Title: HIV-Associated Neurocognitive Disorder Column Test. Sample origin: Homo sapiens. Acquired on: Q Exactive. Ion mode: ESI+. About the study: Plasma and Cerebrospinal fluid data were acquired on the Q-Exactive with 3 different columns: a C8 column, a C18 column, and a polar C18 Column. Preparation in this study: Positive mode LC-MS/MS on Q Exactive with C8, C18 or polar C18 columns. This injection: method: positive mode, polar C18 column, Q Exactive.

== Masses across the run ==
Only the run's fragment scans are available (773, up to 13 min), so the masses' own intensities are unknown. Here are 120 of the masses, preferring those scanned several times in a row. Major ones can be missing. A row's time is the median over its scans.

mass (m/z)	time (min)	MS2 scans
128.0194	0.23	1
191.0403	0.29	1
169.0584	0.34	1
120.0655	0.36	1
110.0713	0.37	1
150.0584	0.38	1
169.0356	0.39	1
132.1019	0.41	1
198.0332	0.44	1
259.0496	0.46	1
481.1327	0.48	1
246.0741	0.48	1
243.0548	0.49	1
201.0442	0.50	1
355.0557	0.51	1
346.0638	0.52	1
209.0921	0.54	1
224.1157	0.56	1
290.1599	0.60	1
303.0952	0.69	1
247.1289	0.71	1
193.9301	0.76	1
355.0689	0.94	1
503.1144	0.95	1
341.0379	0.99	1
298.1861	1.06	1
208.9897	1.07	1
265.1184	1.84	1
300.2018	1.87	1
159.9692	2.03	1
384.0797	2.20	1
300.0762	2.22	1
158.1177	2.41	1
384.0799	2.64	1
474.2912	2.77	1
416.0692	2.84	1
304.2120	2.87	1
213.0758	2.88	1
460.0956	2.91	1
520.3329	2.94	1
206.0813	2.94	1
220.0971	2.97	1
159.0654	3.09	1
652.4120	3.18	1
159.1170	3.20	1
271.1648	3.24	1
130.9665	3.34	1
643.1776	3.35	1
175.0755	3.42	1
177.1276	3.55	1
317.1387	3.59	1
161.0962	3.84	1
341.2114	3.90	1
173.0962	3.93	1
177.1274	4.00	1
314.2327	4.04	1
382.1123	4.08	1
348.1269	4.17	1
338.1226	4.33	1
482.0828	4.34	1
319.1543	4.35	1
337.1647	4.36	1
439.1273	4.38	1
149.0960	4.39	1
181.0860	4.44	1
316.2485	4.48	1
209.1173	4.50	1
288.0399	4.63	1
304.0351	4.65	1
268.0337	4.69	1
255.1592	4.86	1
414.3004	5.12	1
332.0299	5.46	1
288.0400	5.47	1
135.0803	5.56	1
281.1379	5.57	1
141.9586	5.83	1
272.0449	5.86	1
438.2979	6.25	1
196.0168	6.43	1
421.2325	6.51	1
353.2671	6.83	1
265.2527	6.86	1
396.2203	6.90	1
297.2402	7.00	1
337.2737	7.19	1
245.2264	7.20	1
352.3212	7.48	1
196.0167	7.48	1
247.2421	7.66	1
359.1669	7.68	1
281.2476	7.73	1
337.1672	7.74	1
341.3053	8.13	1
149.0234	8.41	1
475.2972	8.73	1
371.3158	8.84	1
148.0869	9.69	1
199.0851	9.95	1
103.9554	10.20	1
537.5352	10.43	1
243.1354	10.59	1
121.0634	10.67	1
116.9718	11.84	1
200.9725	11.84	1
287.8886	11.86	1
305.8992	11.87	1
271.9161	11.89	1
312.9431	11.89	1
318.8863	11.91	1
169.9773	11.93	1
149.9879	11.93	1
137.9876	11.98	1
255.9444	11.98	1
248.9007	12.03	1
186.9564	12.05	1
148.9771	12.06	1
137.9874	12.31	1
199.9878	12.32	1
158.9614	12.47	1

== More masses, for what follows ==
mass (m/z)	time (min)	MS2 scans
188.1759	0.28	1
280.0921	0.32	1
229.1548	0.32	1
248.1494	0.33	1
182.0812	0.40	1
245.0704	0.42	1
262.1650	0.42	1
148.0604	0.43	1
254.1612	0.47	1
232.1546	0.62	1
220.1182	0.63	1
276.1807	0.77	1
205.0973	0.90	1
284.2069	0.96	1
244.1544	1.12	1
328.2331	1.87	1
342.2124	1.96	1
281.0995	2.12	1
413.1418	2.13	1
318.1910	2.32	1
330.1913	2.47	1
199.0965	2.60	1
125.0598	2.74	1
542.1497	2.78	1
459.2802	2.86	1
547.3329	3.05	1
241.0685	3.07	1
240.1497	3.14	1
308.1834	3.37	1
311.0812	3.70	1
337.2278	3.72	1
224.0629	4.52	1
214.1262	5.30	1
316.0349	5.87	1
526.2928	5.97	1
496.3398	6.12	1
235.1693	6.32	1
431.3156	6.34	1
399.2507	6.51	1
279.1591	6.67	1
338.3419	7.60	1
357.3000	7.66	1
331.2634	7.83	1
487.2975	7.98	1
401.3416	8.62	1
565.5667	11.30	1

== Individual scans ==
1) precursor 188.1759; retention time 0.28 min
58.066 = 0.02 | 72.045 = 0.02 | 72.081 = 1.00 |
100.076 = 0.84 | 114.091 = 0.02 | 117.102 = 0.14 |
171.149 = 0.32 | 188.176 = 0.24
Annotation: Putatively N1-Acetylspermidine (C9H21N3O, [M+H]+): C(CN)CCNCCCNC(C)=O

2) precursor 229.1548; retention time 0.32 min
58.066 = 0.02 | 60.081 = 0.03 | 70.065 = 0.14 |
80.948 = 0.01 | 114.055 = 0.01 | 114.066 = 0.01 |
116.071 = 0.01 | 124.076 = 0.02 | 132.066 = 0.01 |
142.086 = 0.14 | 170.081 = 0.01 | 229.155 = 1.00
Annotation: [M]+ of C11H21N2O3, probably Tmap, CC(C(=O)N1CCCC1C(=O)[O-])[N+](C)(C)C. Class: Carboxylic acids and derivatives.
Structure candidates for C11H20N2O3 [M]+, most likely first:
Tmap, CC(C(=O)N1CCCC1C(=O)[O-])[N+](C)(C)C: 0.70
other: 0.30

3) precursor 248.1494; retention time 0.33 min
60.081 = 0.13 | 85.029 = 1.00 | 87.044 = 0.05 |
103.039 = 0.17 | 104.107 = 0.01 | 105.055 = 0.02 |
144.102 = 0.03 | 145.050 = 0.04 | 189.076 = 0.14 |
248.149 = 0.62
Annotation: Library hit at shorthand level: CAR 4:0;O | C11H21NO5 | [M+H]+. Compound class: acylcarnitine.

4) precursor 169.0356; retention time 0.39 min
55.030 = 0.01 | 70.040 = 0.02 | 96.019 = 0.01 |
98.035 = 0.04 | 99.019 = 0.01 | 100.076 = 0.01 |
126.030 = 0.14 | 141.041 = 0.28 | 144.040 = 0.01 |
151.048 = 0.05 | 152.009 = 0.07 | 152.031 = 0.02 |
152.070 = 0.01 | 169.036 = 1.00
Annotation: Level 2: Uric acid | C5H4N4O3 | [M+H]+ | O=c1[nH]c(=O)c2[nH]c(=O)[nH]c2[nH]1

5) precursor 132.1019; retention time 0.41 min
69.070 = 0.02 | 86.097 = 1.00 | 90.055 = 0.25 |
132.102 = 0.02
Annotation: [M+H]+ of C6H13NO2; a weak lead is Leucine, CC(C)CC(N)C(=O)O or something close to it.

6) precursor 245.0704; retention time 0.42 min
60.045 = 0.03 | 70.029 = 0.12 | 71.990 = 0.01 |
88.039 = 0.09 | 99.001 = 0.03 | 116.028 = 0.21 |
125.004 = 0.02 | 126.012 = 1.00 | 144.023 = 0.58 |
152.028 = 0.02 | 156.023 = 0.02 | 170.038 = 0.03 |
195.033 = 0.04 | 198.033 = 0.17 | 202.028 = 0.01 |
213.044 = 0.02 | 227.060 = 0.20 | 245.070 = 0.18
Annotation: [M+H]+ of C8H12N4O3S; best candidate, uncertain: CON=C(C(=O)NCCO)c1csc(N)n1.
Structure candidates for C8H12N4O3S [M+H]+, most likely first:
CON=C(C(=O)NCCO)c1csc(N)n1: 0.51
other: 0.49

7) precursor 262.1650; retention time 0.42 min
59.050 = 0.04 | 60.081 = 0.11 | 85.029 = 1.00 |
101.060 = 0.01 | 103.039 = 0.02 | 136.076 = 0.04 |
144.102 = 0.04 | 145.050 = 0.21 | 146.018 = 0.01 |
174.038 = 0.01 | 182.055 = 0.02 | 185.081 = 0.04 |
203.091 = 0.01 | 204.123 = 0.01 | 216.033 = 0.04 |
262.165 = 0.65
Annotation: acylcarnitine; CAR 5:0;O; C12H23NO5; [M+H]+. Only the carbons, unsaturation and extra oxygens of the chain are known.

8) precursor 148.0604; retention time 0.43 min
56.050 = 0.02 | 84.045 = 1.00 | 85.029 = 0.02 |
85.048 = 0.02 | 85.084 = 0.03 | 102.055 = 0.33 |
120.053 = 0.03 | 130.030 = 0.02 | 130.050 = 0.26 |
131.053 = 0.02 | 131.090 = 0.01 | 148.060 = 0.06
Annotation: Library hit: glutamic acid; C5H9NO4; [M+H]+; C(=O)(O)C(N)CCC(=O)O. Belongs to Carboxylic acids and derivatives.

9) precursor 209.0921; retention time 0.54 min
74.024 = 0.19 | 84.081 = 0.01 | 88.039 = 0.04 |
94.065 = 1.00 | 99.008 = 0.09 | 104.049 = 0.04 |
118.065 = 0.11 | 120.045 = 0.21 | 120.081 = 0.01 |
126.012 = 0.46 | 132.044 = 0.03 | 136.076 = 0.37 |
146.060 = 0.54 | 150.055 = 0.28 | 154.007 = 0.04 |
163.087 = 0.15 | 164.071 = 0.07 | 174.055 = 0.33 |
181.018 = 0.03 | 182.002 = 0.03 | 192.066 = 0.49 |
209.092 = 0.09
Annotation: [M+H]+, C10H12N2O3, Nc1ccccc1C(=O)CC(N)C(=O)O, Kynurenine [level 2]. Belongs to Organic oxygen compounds > Organooxygen compounds.

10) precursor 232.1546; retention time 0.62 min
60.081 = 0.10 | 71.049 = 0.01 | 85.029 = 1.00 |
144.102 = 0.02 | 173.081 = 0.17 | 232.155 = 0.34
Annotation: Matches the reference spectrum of CAR 4:0: C11H22NO4, ion [M]+. Compound class: acylcarnitine.

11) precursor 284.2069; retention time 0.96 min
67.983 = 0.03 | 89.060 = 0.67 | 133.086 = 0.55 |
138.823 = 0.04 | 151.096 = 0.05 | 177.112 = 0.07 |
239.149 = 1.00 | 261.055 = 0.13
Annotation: [M+NH4]+ of C12H26O6; best candidate, uncertain: 3,6,9,12,15-Pentaoxaheptadecan-1-ol, CCOCCOCCOCCOCCOCCO. Class: Organooxygen compounds.
Structure candidates for C12H26O6 [M+NH4]+, most likely first:
3,6,9,12,15-Pentaoxaheptadecan-1-ol, CCOCCOCCOCCOCCOCCO: 0.54
other: 0.46

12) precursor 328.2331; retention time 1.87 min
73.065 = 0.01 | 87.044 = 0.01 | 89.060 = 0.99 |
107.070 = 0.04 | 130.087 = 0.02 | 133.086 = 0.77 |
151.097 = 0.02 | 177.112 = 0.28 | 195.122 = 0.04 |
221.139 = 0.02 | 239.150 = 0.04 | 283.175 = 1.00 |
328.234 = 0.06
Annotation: [M+NH4]+ of C14H30O7; best candidate, uncertain: CCOCCOCCOCCOCCOCCOCCO. Class: Organooxygen compounds.
Structure candidates for C14H30O7 [M+NH4]+, most likely first:
CCOCCOCCOCCOCCOCCOCCO: 0.63
other: 0.37

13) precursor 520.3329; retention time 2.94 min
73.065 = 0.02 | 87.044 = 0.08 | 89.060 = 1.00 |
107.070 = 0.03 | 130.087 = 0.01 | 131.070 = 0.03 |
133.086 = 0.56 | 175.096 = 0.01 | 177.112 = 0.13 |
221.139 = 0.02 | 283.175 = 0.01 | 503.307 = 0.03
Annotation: Neutral formula C22H46O12 ([M+NH4]+); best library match undecaethylene glycol, SMILES OCCOCCOCCOCCOCCOCCOCCOCCOCCOCCOCCO.

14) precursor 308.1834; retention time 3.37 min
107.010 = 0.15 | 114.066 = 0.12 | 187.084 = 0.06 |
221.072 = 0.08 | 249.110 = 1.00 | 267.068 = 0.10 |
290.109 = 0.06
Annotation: Likely the lipid CAR 8:1 (C15H27NO4, [M+Na]+).

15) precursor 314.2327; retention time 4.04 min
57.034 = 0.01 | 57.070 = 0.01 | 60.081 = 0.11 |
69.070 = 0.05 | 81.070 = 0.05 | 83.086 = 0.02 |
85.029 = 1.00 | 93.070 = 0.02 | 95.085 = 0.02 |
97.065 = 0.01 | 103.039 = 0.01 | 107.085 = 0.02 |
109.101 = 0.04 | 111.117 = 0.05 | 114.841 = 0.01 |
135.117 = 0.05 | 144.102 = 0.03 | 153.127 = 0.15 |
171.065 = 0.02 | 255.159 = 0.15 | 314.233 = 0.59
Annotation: Lipid: CAR 10:1 (C17H31NO4, [M+H]+).

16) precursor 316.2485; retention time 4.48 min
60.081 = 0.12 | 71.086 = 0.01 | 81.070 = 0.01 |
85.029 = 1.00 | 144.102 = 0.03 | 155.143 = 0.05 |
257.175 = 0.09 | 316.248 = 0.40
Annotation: CAR 10:0, C17H33NO4, [M+H]+ (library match). Branching and the place of the chain on the backbone are not determined. Class: acylcarnitine.

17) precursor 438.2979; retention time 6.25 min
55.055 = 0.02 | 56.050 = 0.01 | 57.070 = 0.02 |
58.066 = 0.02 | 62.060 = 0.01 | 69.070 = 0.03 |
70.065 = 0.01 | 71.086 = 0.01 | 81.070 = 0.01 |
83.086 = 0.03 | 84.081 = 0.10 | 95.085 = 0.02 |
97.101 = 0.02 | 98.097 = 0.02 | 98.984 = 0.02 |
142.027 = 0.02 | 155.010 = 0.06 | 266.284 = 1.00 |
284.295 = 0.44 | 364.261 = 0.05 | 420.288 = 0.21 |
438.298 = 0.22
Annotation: [M+H]+ of LPE O-16:1, C21H44NO6P; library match, given at the level the spectrum supports. The chain is known only by its carbons and double bonds.

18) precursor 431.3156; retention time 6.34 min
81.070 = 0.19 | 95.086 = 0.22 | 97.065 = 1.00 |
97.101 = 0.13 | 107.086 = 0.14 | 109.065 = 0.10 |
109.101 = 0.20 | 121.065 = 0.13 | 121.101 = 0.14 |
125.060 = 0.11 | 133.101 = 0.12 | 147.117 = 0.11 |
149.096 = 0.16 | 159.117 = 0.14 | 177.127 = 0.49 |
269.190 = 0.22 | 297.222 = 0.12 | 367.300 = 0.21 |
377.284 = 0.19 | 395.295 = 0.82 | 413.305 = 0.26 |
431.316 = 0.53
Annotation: C27H42O4, seen as [M+H]+; assigned to CC(CCCC(C)C1CCC2C3C(O)CC4=CC(=O)CCC4(C)C3CCC12C)C(=O)O.
Structure candidates for C27H42O4 [M+H]+, most likely first:
CC(CCCC(C)C1CCC2C3C(O)CC4=CC(=O)CCC4(C)C3CCC12C)C(=O)O: 0.95
other: 0.05

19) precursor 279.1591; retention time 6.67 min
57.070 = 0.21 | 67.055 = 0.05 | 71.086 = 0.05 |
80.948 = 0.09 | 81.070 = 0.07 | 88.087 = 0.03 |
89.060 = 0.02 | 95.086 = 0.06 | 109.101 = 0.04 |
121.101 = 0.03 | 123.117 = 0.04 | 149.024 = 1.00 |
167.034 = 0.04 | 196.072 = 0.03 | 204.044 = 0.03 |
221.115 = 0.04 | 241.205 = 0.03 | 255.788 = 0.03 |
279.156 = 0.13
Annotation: [M+H]+ of C16H22O4; a weak lead is Dibutyl phthalate, CCCCOC(=O)c1ccccc1C(=O)OCCCC or something close to it. Class: Benzene and substituted derivatives.

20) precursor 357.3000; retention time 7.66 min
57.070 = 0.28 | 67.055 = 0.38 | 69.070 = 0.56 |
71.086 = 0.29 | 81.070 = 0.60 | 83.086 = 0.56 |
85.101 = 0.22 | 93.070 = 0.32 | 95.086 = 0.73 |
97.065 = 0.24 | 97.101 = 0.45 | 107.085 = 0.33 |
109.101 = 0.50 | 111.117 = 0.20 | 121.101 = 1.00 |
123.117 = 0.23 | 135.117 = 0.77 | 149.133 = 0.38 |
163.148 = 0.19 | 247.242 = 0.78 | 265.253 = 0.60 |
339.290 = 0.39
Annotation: A weak lead: MG 18:1, C21H40O4, [M+H]+.

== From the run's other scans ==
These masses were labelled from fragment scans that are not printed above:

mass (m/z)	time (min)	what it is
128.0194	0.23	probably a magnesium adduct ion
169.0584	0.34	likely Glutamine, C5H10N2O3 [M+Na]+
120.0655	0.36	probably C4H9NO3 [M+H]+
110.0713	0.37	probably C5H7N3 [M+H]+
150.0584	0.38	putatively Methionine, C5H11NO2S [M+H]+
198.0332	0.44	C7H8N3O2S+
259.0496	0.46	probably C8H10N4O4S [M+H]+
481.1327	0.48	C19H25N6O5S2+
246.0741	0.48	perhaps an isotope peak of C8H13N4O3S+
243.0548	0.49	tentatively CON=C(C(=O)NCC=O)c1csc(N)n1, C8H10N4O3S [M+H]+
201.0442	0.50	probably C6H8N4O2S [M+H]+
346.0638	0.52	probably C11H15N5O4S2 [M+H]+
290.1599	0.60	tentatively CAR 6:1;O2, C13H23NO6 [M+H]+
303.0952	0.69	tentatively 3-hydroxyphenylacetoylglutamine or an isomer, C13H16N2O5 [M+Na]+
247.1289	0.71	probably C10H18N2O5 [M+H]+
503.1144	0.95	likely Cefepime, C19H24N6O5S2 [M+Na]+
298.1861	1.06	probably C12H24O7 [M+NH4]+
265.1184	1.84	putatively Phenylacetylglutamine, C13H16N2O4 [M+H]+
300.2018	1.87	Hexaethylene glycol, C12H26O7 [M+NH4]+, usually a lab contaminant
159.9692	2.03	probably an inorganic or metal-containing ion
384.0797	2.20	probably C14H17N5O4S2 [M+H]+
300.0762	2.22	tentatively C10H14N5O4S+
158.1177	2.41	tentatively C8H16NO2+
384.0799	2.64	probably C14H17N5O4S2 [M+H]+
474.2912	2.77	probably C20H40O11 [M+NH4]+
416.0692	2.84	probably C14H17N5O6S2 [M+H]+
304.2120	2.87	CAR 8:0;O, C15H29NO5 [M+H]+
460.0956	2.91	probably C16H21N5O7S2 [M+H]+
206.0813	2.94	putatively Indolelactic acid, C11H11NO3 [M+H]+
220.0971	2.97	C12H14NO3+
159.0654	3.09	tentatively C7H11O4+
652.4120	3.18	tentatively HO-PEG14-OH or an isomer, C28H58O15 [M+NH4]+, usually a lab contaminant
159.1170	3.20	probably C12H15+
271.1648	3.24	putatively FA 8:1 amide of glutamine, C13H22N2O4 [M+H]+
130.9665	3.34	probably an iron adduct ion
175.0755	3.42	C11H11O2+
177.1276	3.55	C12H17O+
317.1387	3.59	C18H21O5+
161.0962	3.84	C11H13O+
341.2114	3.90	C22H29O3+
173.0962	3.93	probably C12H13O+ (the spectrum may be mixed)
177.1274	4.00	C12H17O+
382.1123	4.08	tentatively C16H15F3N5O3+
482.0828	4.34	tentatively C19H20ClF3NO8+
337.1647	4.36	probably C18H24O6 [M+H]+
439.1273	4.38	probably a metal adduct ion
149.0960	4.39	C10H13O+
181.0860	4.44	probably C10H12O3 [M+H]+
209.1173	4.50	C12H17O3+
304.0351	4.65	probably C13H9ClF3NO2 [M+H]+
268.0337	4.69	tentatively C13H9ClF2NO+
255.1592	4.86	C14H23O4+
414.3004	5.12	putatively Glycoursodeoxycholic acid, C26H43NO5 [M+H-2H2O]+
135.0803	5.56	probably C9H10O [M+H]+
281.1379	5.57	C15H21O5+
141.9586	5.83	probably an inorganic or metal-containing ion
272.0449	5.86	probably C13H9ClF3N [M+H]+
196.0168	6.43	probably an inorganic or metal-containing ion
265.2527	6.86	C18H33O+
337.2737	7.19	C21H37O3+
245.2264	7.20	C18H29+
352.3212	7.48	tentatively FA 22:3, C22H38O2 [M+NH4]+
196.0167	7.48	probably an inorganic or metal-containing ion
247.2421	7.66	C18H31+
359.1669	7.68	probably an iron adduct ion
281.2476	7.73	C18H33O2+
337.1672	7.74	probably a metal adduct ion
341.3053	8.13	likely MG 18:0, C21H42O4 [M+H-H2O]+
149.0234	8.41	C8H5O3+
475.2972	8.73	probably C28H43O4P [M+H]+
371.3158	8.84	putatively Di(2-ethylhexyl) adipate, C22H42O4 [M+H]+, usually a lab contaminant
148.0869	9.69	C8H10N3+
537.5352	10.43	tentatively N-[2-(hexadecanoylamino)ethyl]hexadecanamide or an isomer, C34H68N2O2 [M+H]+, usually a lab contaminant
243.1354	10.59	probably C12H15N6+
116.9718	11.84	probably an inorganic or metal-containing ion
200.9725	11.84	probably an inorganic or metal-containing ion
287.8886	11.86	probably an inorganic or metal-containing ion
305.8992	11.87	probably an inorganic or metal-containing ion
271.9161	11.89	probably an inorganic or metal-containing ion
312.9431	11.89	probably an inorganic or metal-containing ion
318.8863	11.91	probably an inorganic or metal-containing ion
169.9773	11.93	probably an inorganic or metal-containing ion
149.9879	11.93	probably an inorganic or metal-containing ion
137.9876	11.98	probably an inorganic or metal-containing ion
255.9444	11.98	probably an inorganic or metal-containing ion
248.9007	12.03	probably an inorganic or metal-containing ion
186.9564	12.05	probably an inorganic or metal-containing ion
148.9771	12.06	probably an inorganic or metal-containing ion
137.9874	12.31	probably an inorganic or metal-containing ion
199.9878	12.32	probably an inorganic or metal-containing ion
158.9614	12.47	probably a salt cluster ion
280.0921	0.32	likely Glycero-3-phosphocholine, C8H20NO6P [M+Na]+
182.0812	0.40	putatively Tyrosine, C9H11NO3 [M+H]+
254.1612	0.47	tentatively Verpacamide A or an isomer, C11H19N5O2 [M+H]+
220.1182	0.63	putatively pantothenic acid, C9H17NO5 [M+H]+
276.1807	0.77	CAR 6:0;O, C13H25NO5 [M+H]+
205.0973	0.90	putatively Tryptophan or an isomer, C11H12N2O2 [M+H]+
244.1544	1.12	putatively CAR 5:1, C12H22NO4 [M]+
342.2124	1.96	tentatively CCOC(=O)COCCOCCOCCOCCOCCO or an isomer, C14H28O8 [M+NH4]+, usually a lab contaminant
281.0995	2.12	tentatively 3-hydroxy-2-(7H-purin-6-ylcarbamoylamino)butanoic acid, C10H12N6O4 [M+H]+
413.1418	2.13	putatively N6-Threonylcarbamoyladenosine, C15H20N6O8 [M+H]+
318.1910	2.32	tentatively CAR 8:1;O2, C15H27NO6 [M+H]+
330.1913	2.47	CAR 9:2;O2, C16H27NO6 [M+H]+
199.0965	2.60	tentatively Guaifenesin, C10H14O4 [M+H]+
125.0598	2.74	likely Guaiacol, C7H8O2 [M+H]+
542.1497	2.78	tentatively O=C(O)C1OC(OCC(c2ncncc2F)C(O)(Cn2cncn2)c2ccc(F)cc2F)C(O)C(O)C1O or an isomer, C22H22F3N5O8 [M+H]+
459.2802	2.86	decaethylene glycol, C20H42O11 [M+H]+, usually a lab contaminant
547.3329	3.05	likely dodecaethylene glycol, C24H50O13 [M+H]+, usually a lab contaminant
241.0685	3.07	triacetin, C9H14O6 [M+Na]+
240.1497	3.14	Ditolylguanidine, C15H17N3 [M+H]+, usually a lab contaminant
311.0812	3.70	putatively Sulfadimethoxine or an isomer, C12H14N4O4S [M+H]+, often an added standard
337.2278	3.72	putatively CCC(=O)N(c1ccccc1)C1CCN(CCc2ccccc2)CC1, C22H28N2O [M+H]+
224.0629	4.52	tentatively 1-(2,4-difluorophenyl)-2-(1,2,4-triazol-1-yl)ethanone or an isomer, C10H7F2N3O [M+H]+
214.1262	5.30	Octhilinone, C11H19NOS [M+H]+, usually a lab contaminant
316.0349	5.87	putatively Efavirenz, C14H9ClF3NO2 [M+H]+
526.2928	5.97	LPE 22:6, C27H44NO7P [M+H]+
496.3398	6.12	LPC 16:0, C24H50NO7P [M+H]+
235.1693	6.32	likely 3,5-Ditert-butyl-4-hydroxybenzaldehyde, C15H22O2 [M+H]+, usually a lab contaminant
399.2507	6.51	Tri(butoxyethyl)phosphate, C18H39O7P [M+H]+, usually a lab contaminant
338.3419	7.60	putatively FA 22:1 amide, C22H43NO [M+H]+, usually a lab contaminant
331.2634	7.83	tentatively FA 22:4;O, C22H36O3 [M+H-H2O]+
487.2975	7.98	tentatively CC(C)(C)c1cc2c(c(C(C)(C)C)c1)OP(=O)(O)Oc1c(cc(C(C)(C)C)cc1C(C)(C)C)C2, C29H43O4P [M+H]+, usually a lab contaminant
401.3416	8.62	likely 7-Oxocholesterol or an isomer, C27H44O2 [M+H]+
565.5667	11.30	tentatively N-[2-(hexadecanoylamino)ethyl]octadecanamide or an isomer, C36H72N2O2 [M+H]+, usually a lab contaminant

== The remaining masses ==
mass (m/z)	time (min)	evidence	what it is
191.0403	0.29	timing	probably [M+2Na-H]+ of the molecule that gives 169.0584 (likely Glutamine)
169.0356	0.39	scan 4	putatively Uric acid, C5H4N4O3 [M+H]+
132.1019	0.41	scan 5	tentatively Leucine or an isomer, C6H13NO2 [M+H]+
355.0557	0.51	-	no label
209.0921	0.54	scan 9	putatively Kynurenine, C10H12N2O3 [M+H]+
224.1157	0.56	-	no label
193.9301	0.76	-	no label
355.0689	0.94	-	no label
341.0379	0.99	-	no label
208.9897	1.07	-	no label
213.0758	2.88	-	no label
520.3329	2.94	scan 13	putatively undecaethylene glycol, C22H46O12 [M+NH4]+, usually a lab contaminant
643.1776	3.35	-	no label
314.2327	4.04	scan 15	CAR 10:1, C17H31NO4 [M+H]+
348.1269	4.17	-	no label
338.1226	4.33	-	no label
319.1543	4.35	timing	probably [M+H-H2O]+ of the molecule that gives 337.1647 (C18H24O6)
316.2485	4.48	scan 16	putatively CAR 10:0, C17H33NO4 [M+H]+
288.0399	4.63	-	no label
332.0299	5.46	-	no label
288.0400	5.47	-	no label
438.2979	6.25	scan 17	putatively LPE O-16:1, C21H44NO6P [M+H]+
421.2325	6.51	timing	probably [M+Na]+ of the molecule that gives 399.2507 (Tri(butoxyethyl)phosphate), usually a lab contaminant
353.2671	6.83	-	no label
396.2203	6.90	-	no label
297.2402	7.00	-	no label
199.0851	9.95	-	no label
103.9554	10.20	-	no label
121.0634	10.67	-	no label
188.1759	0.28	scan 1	putatively N1-Acetylspermidine, C9H21N3O [M+H]+
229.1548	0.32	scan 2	likely Tmap, C11H21N2O3 [M]+
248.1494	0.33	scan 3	putatively CAR 4:0;O, C11H21NO5 [M+H]+
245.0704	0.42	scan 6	tentatively CON=C(C(=O)NCCO)c1csc(N)n1, C8H12N4O3S [M+H]+
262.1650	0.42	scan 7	CAR 5:0;O, C12H23NO5 [M+H]+
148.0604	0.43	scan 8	putatively glutamic acid, C5H9NO4 [M+H]+
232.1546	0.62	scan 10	putatively CAR 4:0, C11H22NO4 [M]+
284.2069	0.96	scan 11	tentatively 3,6,9,12,15-Pentaoxaheptadecan-1-ol, C12H26O6 [M+NH4]+, usually a lab contaminant
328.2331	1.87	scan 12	tentatively CCOCCOCCOCCOCCOCCOCCO, C14H30O7 [M+NH4]+, usually a lab contaminant
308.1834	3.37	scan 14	likely CAR 8:1, C15H27NO4 [M+Na]+
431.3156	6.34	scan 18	CC(CCCC(C)C1CCC2C3C(O)CC4=CC(=O)CCC4(C)C3CCC12C)C(=O)O, C27H42O4 [M+H]+
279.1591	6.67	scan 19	tentatively Dibutyl phthalate or an isomer, C16H22O4 [M+H]+, usually a lab contaminant
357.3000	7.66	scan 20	tentatively MG 18:1, C21H40O4 [M+H]+

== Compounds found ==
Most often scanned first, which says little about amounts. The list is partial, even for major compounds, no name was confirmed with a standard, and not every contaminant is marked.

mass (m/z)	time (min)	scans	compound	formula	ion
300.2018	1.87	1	Hexaethylene glycol, usually a lab contaminant	C12H26O7	[M+NH4]+
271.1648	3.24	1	putatively FA 8:1 amide of glutamine	C13H22N2O4	[M+H]+
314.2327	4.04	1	CAR 10:1	C17H31NO4	[M+H]+
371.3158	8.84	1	putatively Di(2-ethylhexyl) adipate, usually a lab contaminant	C22H42O4	[M+H]+
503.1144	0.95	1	likely Cefepime	C19H24N6O5S2	[M+Na]+
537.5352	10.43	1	tentatively N-[2-(hexadecanoylamino)ethyl]hexadecanamide or an isomer, usually a lab contaminant	C34H68N2O2	[M+H]+
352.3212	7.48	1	tentatively FA 22:3	C22H38O2	[M+NH4]+
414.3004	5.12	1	putatively Glycoursodeoxycholic acid	C26H43NO5	[M+H-2H2O]+
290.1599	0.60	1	tentatively CAR 6:1;O2	C13H23NO6	[M+H]+
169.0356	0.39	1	putatively Uric acid	C5H4N4O3	[M+H]+
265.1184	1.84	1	putatively Phenylacetylglutamine	C13H16N2O4	[M+H]+
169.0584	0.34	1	likely Glutamine	C5H10N2O3	[M+Na]+
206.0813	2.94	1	putatively Indolelactic acid	C11H11NO3	[M+H]+
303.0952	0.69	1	tentatively 3-hydroxyphenylacetoylglutamine or an isomer	C13H16N2O5	[M+Na]+
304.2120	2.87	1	CAR 8:0;O	C15H29NO5	[M+H]+
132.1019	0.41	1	tentatively Leucine or an isomer	C6H13NO2	[M+H]+
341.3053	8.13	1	likely MG 18:0	C21H42O4	[M+H-H2O]+
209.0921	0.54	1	putatively Kynurenine	C10H12N2O3	[M+H]+
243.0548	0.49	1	tentatively CON=C(C(=O)NCC=O)c1csc(N)n1	C8H10N4O3S	[M+H]+
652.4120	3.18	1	tentatively HO-PEG14-OH or an isomer, usually a lab contaminant	C28H58O15	[M+NH4]+
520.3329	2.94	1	putatively undecaethylene glycol, usually a lab contaminant	C22H46O12	[M+NH4]+
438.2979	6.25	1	putatively LPE O-16:1	C21H44NO6P	[M+H]+
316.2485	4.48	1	putatively CAR 10:0	C17H33NO4	[M+H]+
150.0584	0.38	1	putatively Methionine	C5H11NO2S	[M+H]+
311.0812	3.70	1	putatively Sulfadimethoxine or an isomer, often an added standard	C12H14N4O4S	[M+H]+
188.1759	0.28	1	putatively N1-Acetylspermidine	C9H21N3O	[M+H]+
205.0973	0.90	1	putatively Tryptophan or an isomer	C11H12N2O2	[M+H]+
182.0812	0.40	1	putatively Tyrosine	C9H11NO3	[M+H]+
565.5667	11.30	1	tentatively N-[2-(hexadecanoylamino)ethyl]octadecanamide or an isomer, usually a lab contaminant	C36H72N2O2	[M+H]+
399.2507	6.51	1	Tri(butoxyethyl)phosphate, usually a lab contaminant	C18H39O7P	[M+H]+
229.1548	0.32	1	likely Tmap	C11H21N2O3	[M]+
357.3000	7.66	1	tentatively MG 18:1	C21H40O4	[M+H]+
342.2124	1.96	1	tentatively CCOC(=O)COCCOCCOCCOCCOCCO or an isomer, usually a lab contaminant	C14H28O8	[M+NH4]+
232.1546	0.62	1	putatively CAR 4:0	C11H22NO4	[M]+
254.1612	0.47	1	tentatively Verpacamide A or an isomer	C11H19N5O2	[M+H]+
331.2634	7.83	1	tentatively FA 22:4;O	C22H36O3	[M+H-H2O]+
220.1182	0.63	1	putatively pantothenic acid	C9H17NO5	[M+H]+
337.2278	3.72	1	putatively CCC(=O)N(c1ccccc1)C1CCN(CCc2ccccc2)CC1	C22H28N2O	[M+H]+
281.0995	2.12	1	tentatively 3-hydroxy-2-(7H-purin-6-ylcarbamoylamino)butanoic acid	C10H12N6O4	[M+H]+
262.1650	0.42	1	CAR 5:0;O	C12H23NO5	[M+H]+
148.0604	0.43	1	putatively glutamic acid	C5H9NO4	[M+H]+
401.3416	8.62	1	likely 7-Oxocholesterol or an isomer	C27H44O2	[M+H]+
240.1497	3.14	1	Ditolylguanidine, usually a lab contaminant	C15H17N3	[M+H]+
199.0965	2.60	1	tentatively Guaifenesin	C10H14O4	[M+H]+
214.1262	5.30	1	Octhilinone, usually a lab contaminant	C11H19NOS	[M+H]+
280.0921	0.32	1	likely Glycero-3-phosphocholine	C8H20NO6P	[M+Na]+
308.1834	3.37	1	likely CAR 8:1	C15H27NO4	[M+Na]+
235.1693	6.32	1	likely 3,5-Ditert-butyl-4-hydroxybenzaldehyde, usually a lab contaminant	C15H22O2	[M+H]+
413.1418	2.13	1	putatively N6-Threonylcarbamoyladenosine	C15H20N6O8	[M+H]+
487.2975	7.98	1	tentatively CC(C)(C)c1cc2c(c(C(C)(C)C)c1)OP(=O)(O)Oc1c(cc(C(C)(C)C)cc1C(C)(C)C)C2, usually a lab contaminant	C29H43O4P	[M+H]+
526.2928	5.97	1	LPE 22:6	C27H44NO7P	[M+H]+
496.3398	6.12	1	LPC 16:0	C24H50NO7P	[M+H]+
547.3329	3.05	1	likely dodecaethylene glycol, usually a lab contaminant	C24H50O13	[M+H]+
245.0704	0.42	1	tentatively CON=C(C(=O)NCCO)c1csc(N)n1	C8H12N4O3S	[M+H]+
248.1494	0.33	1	putatively CAR 4:0;O	C11H21NO5	[M+H]+
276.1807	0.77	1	CAR 6:0;O	C13H25NO5	[M+H]+
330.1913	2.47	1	CAR 9:2;O2	C16H27NO6	[M+H]+
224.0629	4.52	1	tentatively 1-(2,4-difluorophenyl)-2-(1,2,4-triazol-1-yl)ethanone or an isomer	C10H7F2N3O	[M+H]+
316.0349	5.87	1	putatively Efavirenz	C14H9ClF3NO2	[M+H]+
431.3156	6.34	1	CC(CCCC(C)C1CCC2C3C(O)CC4=CC(=O)CCC4(C)C3CCC12C)C(=O)O	C27H42O4	[M+H]+
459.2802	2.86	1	decaethylene glycol, usually a lab contaminant	C20H42O11	[M+H]+
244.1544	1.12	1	putatively CAR 5:1	C12H22NO4	[M]+
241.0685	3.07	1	triacetin	C9H14O6	[M+Na]+
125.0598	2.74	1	likely Guaiacol	C7H8O2	[M+H]+
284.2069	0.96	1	tentatively 3,6,9,12,15-Pentaoxaheptadecan-1-ol, usually a lab contaminant	C12H26O6	[M+NH4]+
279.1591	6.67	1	tentatively Dibutyl phthalate or an isomer, usually a lab contaminant	C16H22O4	[M+H]+
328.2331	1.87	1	tentatively CCOCCOCCOCCOCCOCCOCCO, usually a lab contaminant	C14H30O7	[M+NH4]+
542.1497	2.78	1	tentatively O=C(O)C1OC(OCC(c2ncncc2F)C(O)(Cn2cncn2)c2ccc(F)cc2F)C(O)C(O)C1O or an isomer	C22H22F3N5O8	[M+H]+
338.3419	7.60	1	putatively FA 22:1 amide, usually a lab contaminant	C22H43NO	[M+H]+
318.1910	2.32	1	tentatively CAR 8:1;O2	C15H27NO6	[M+H]+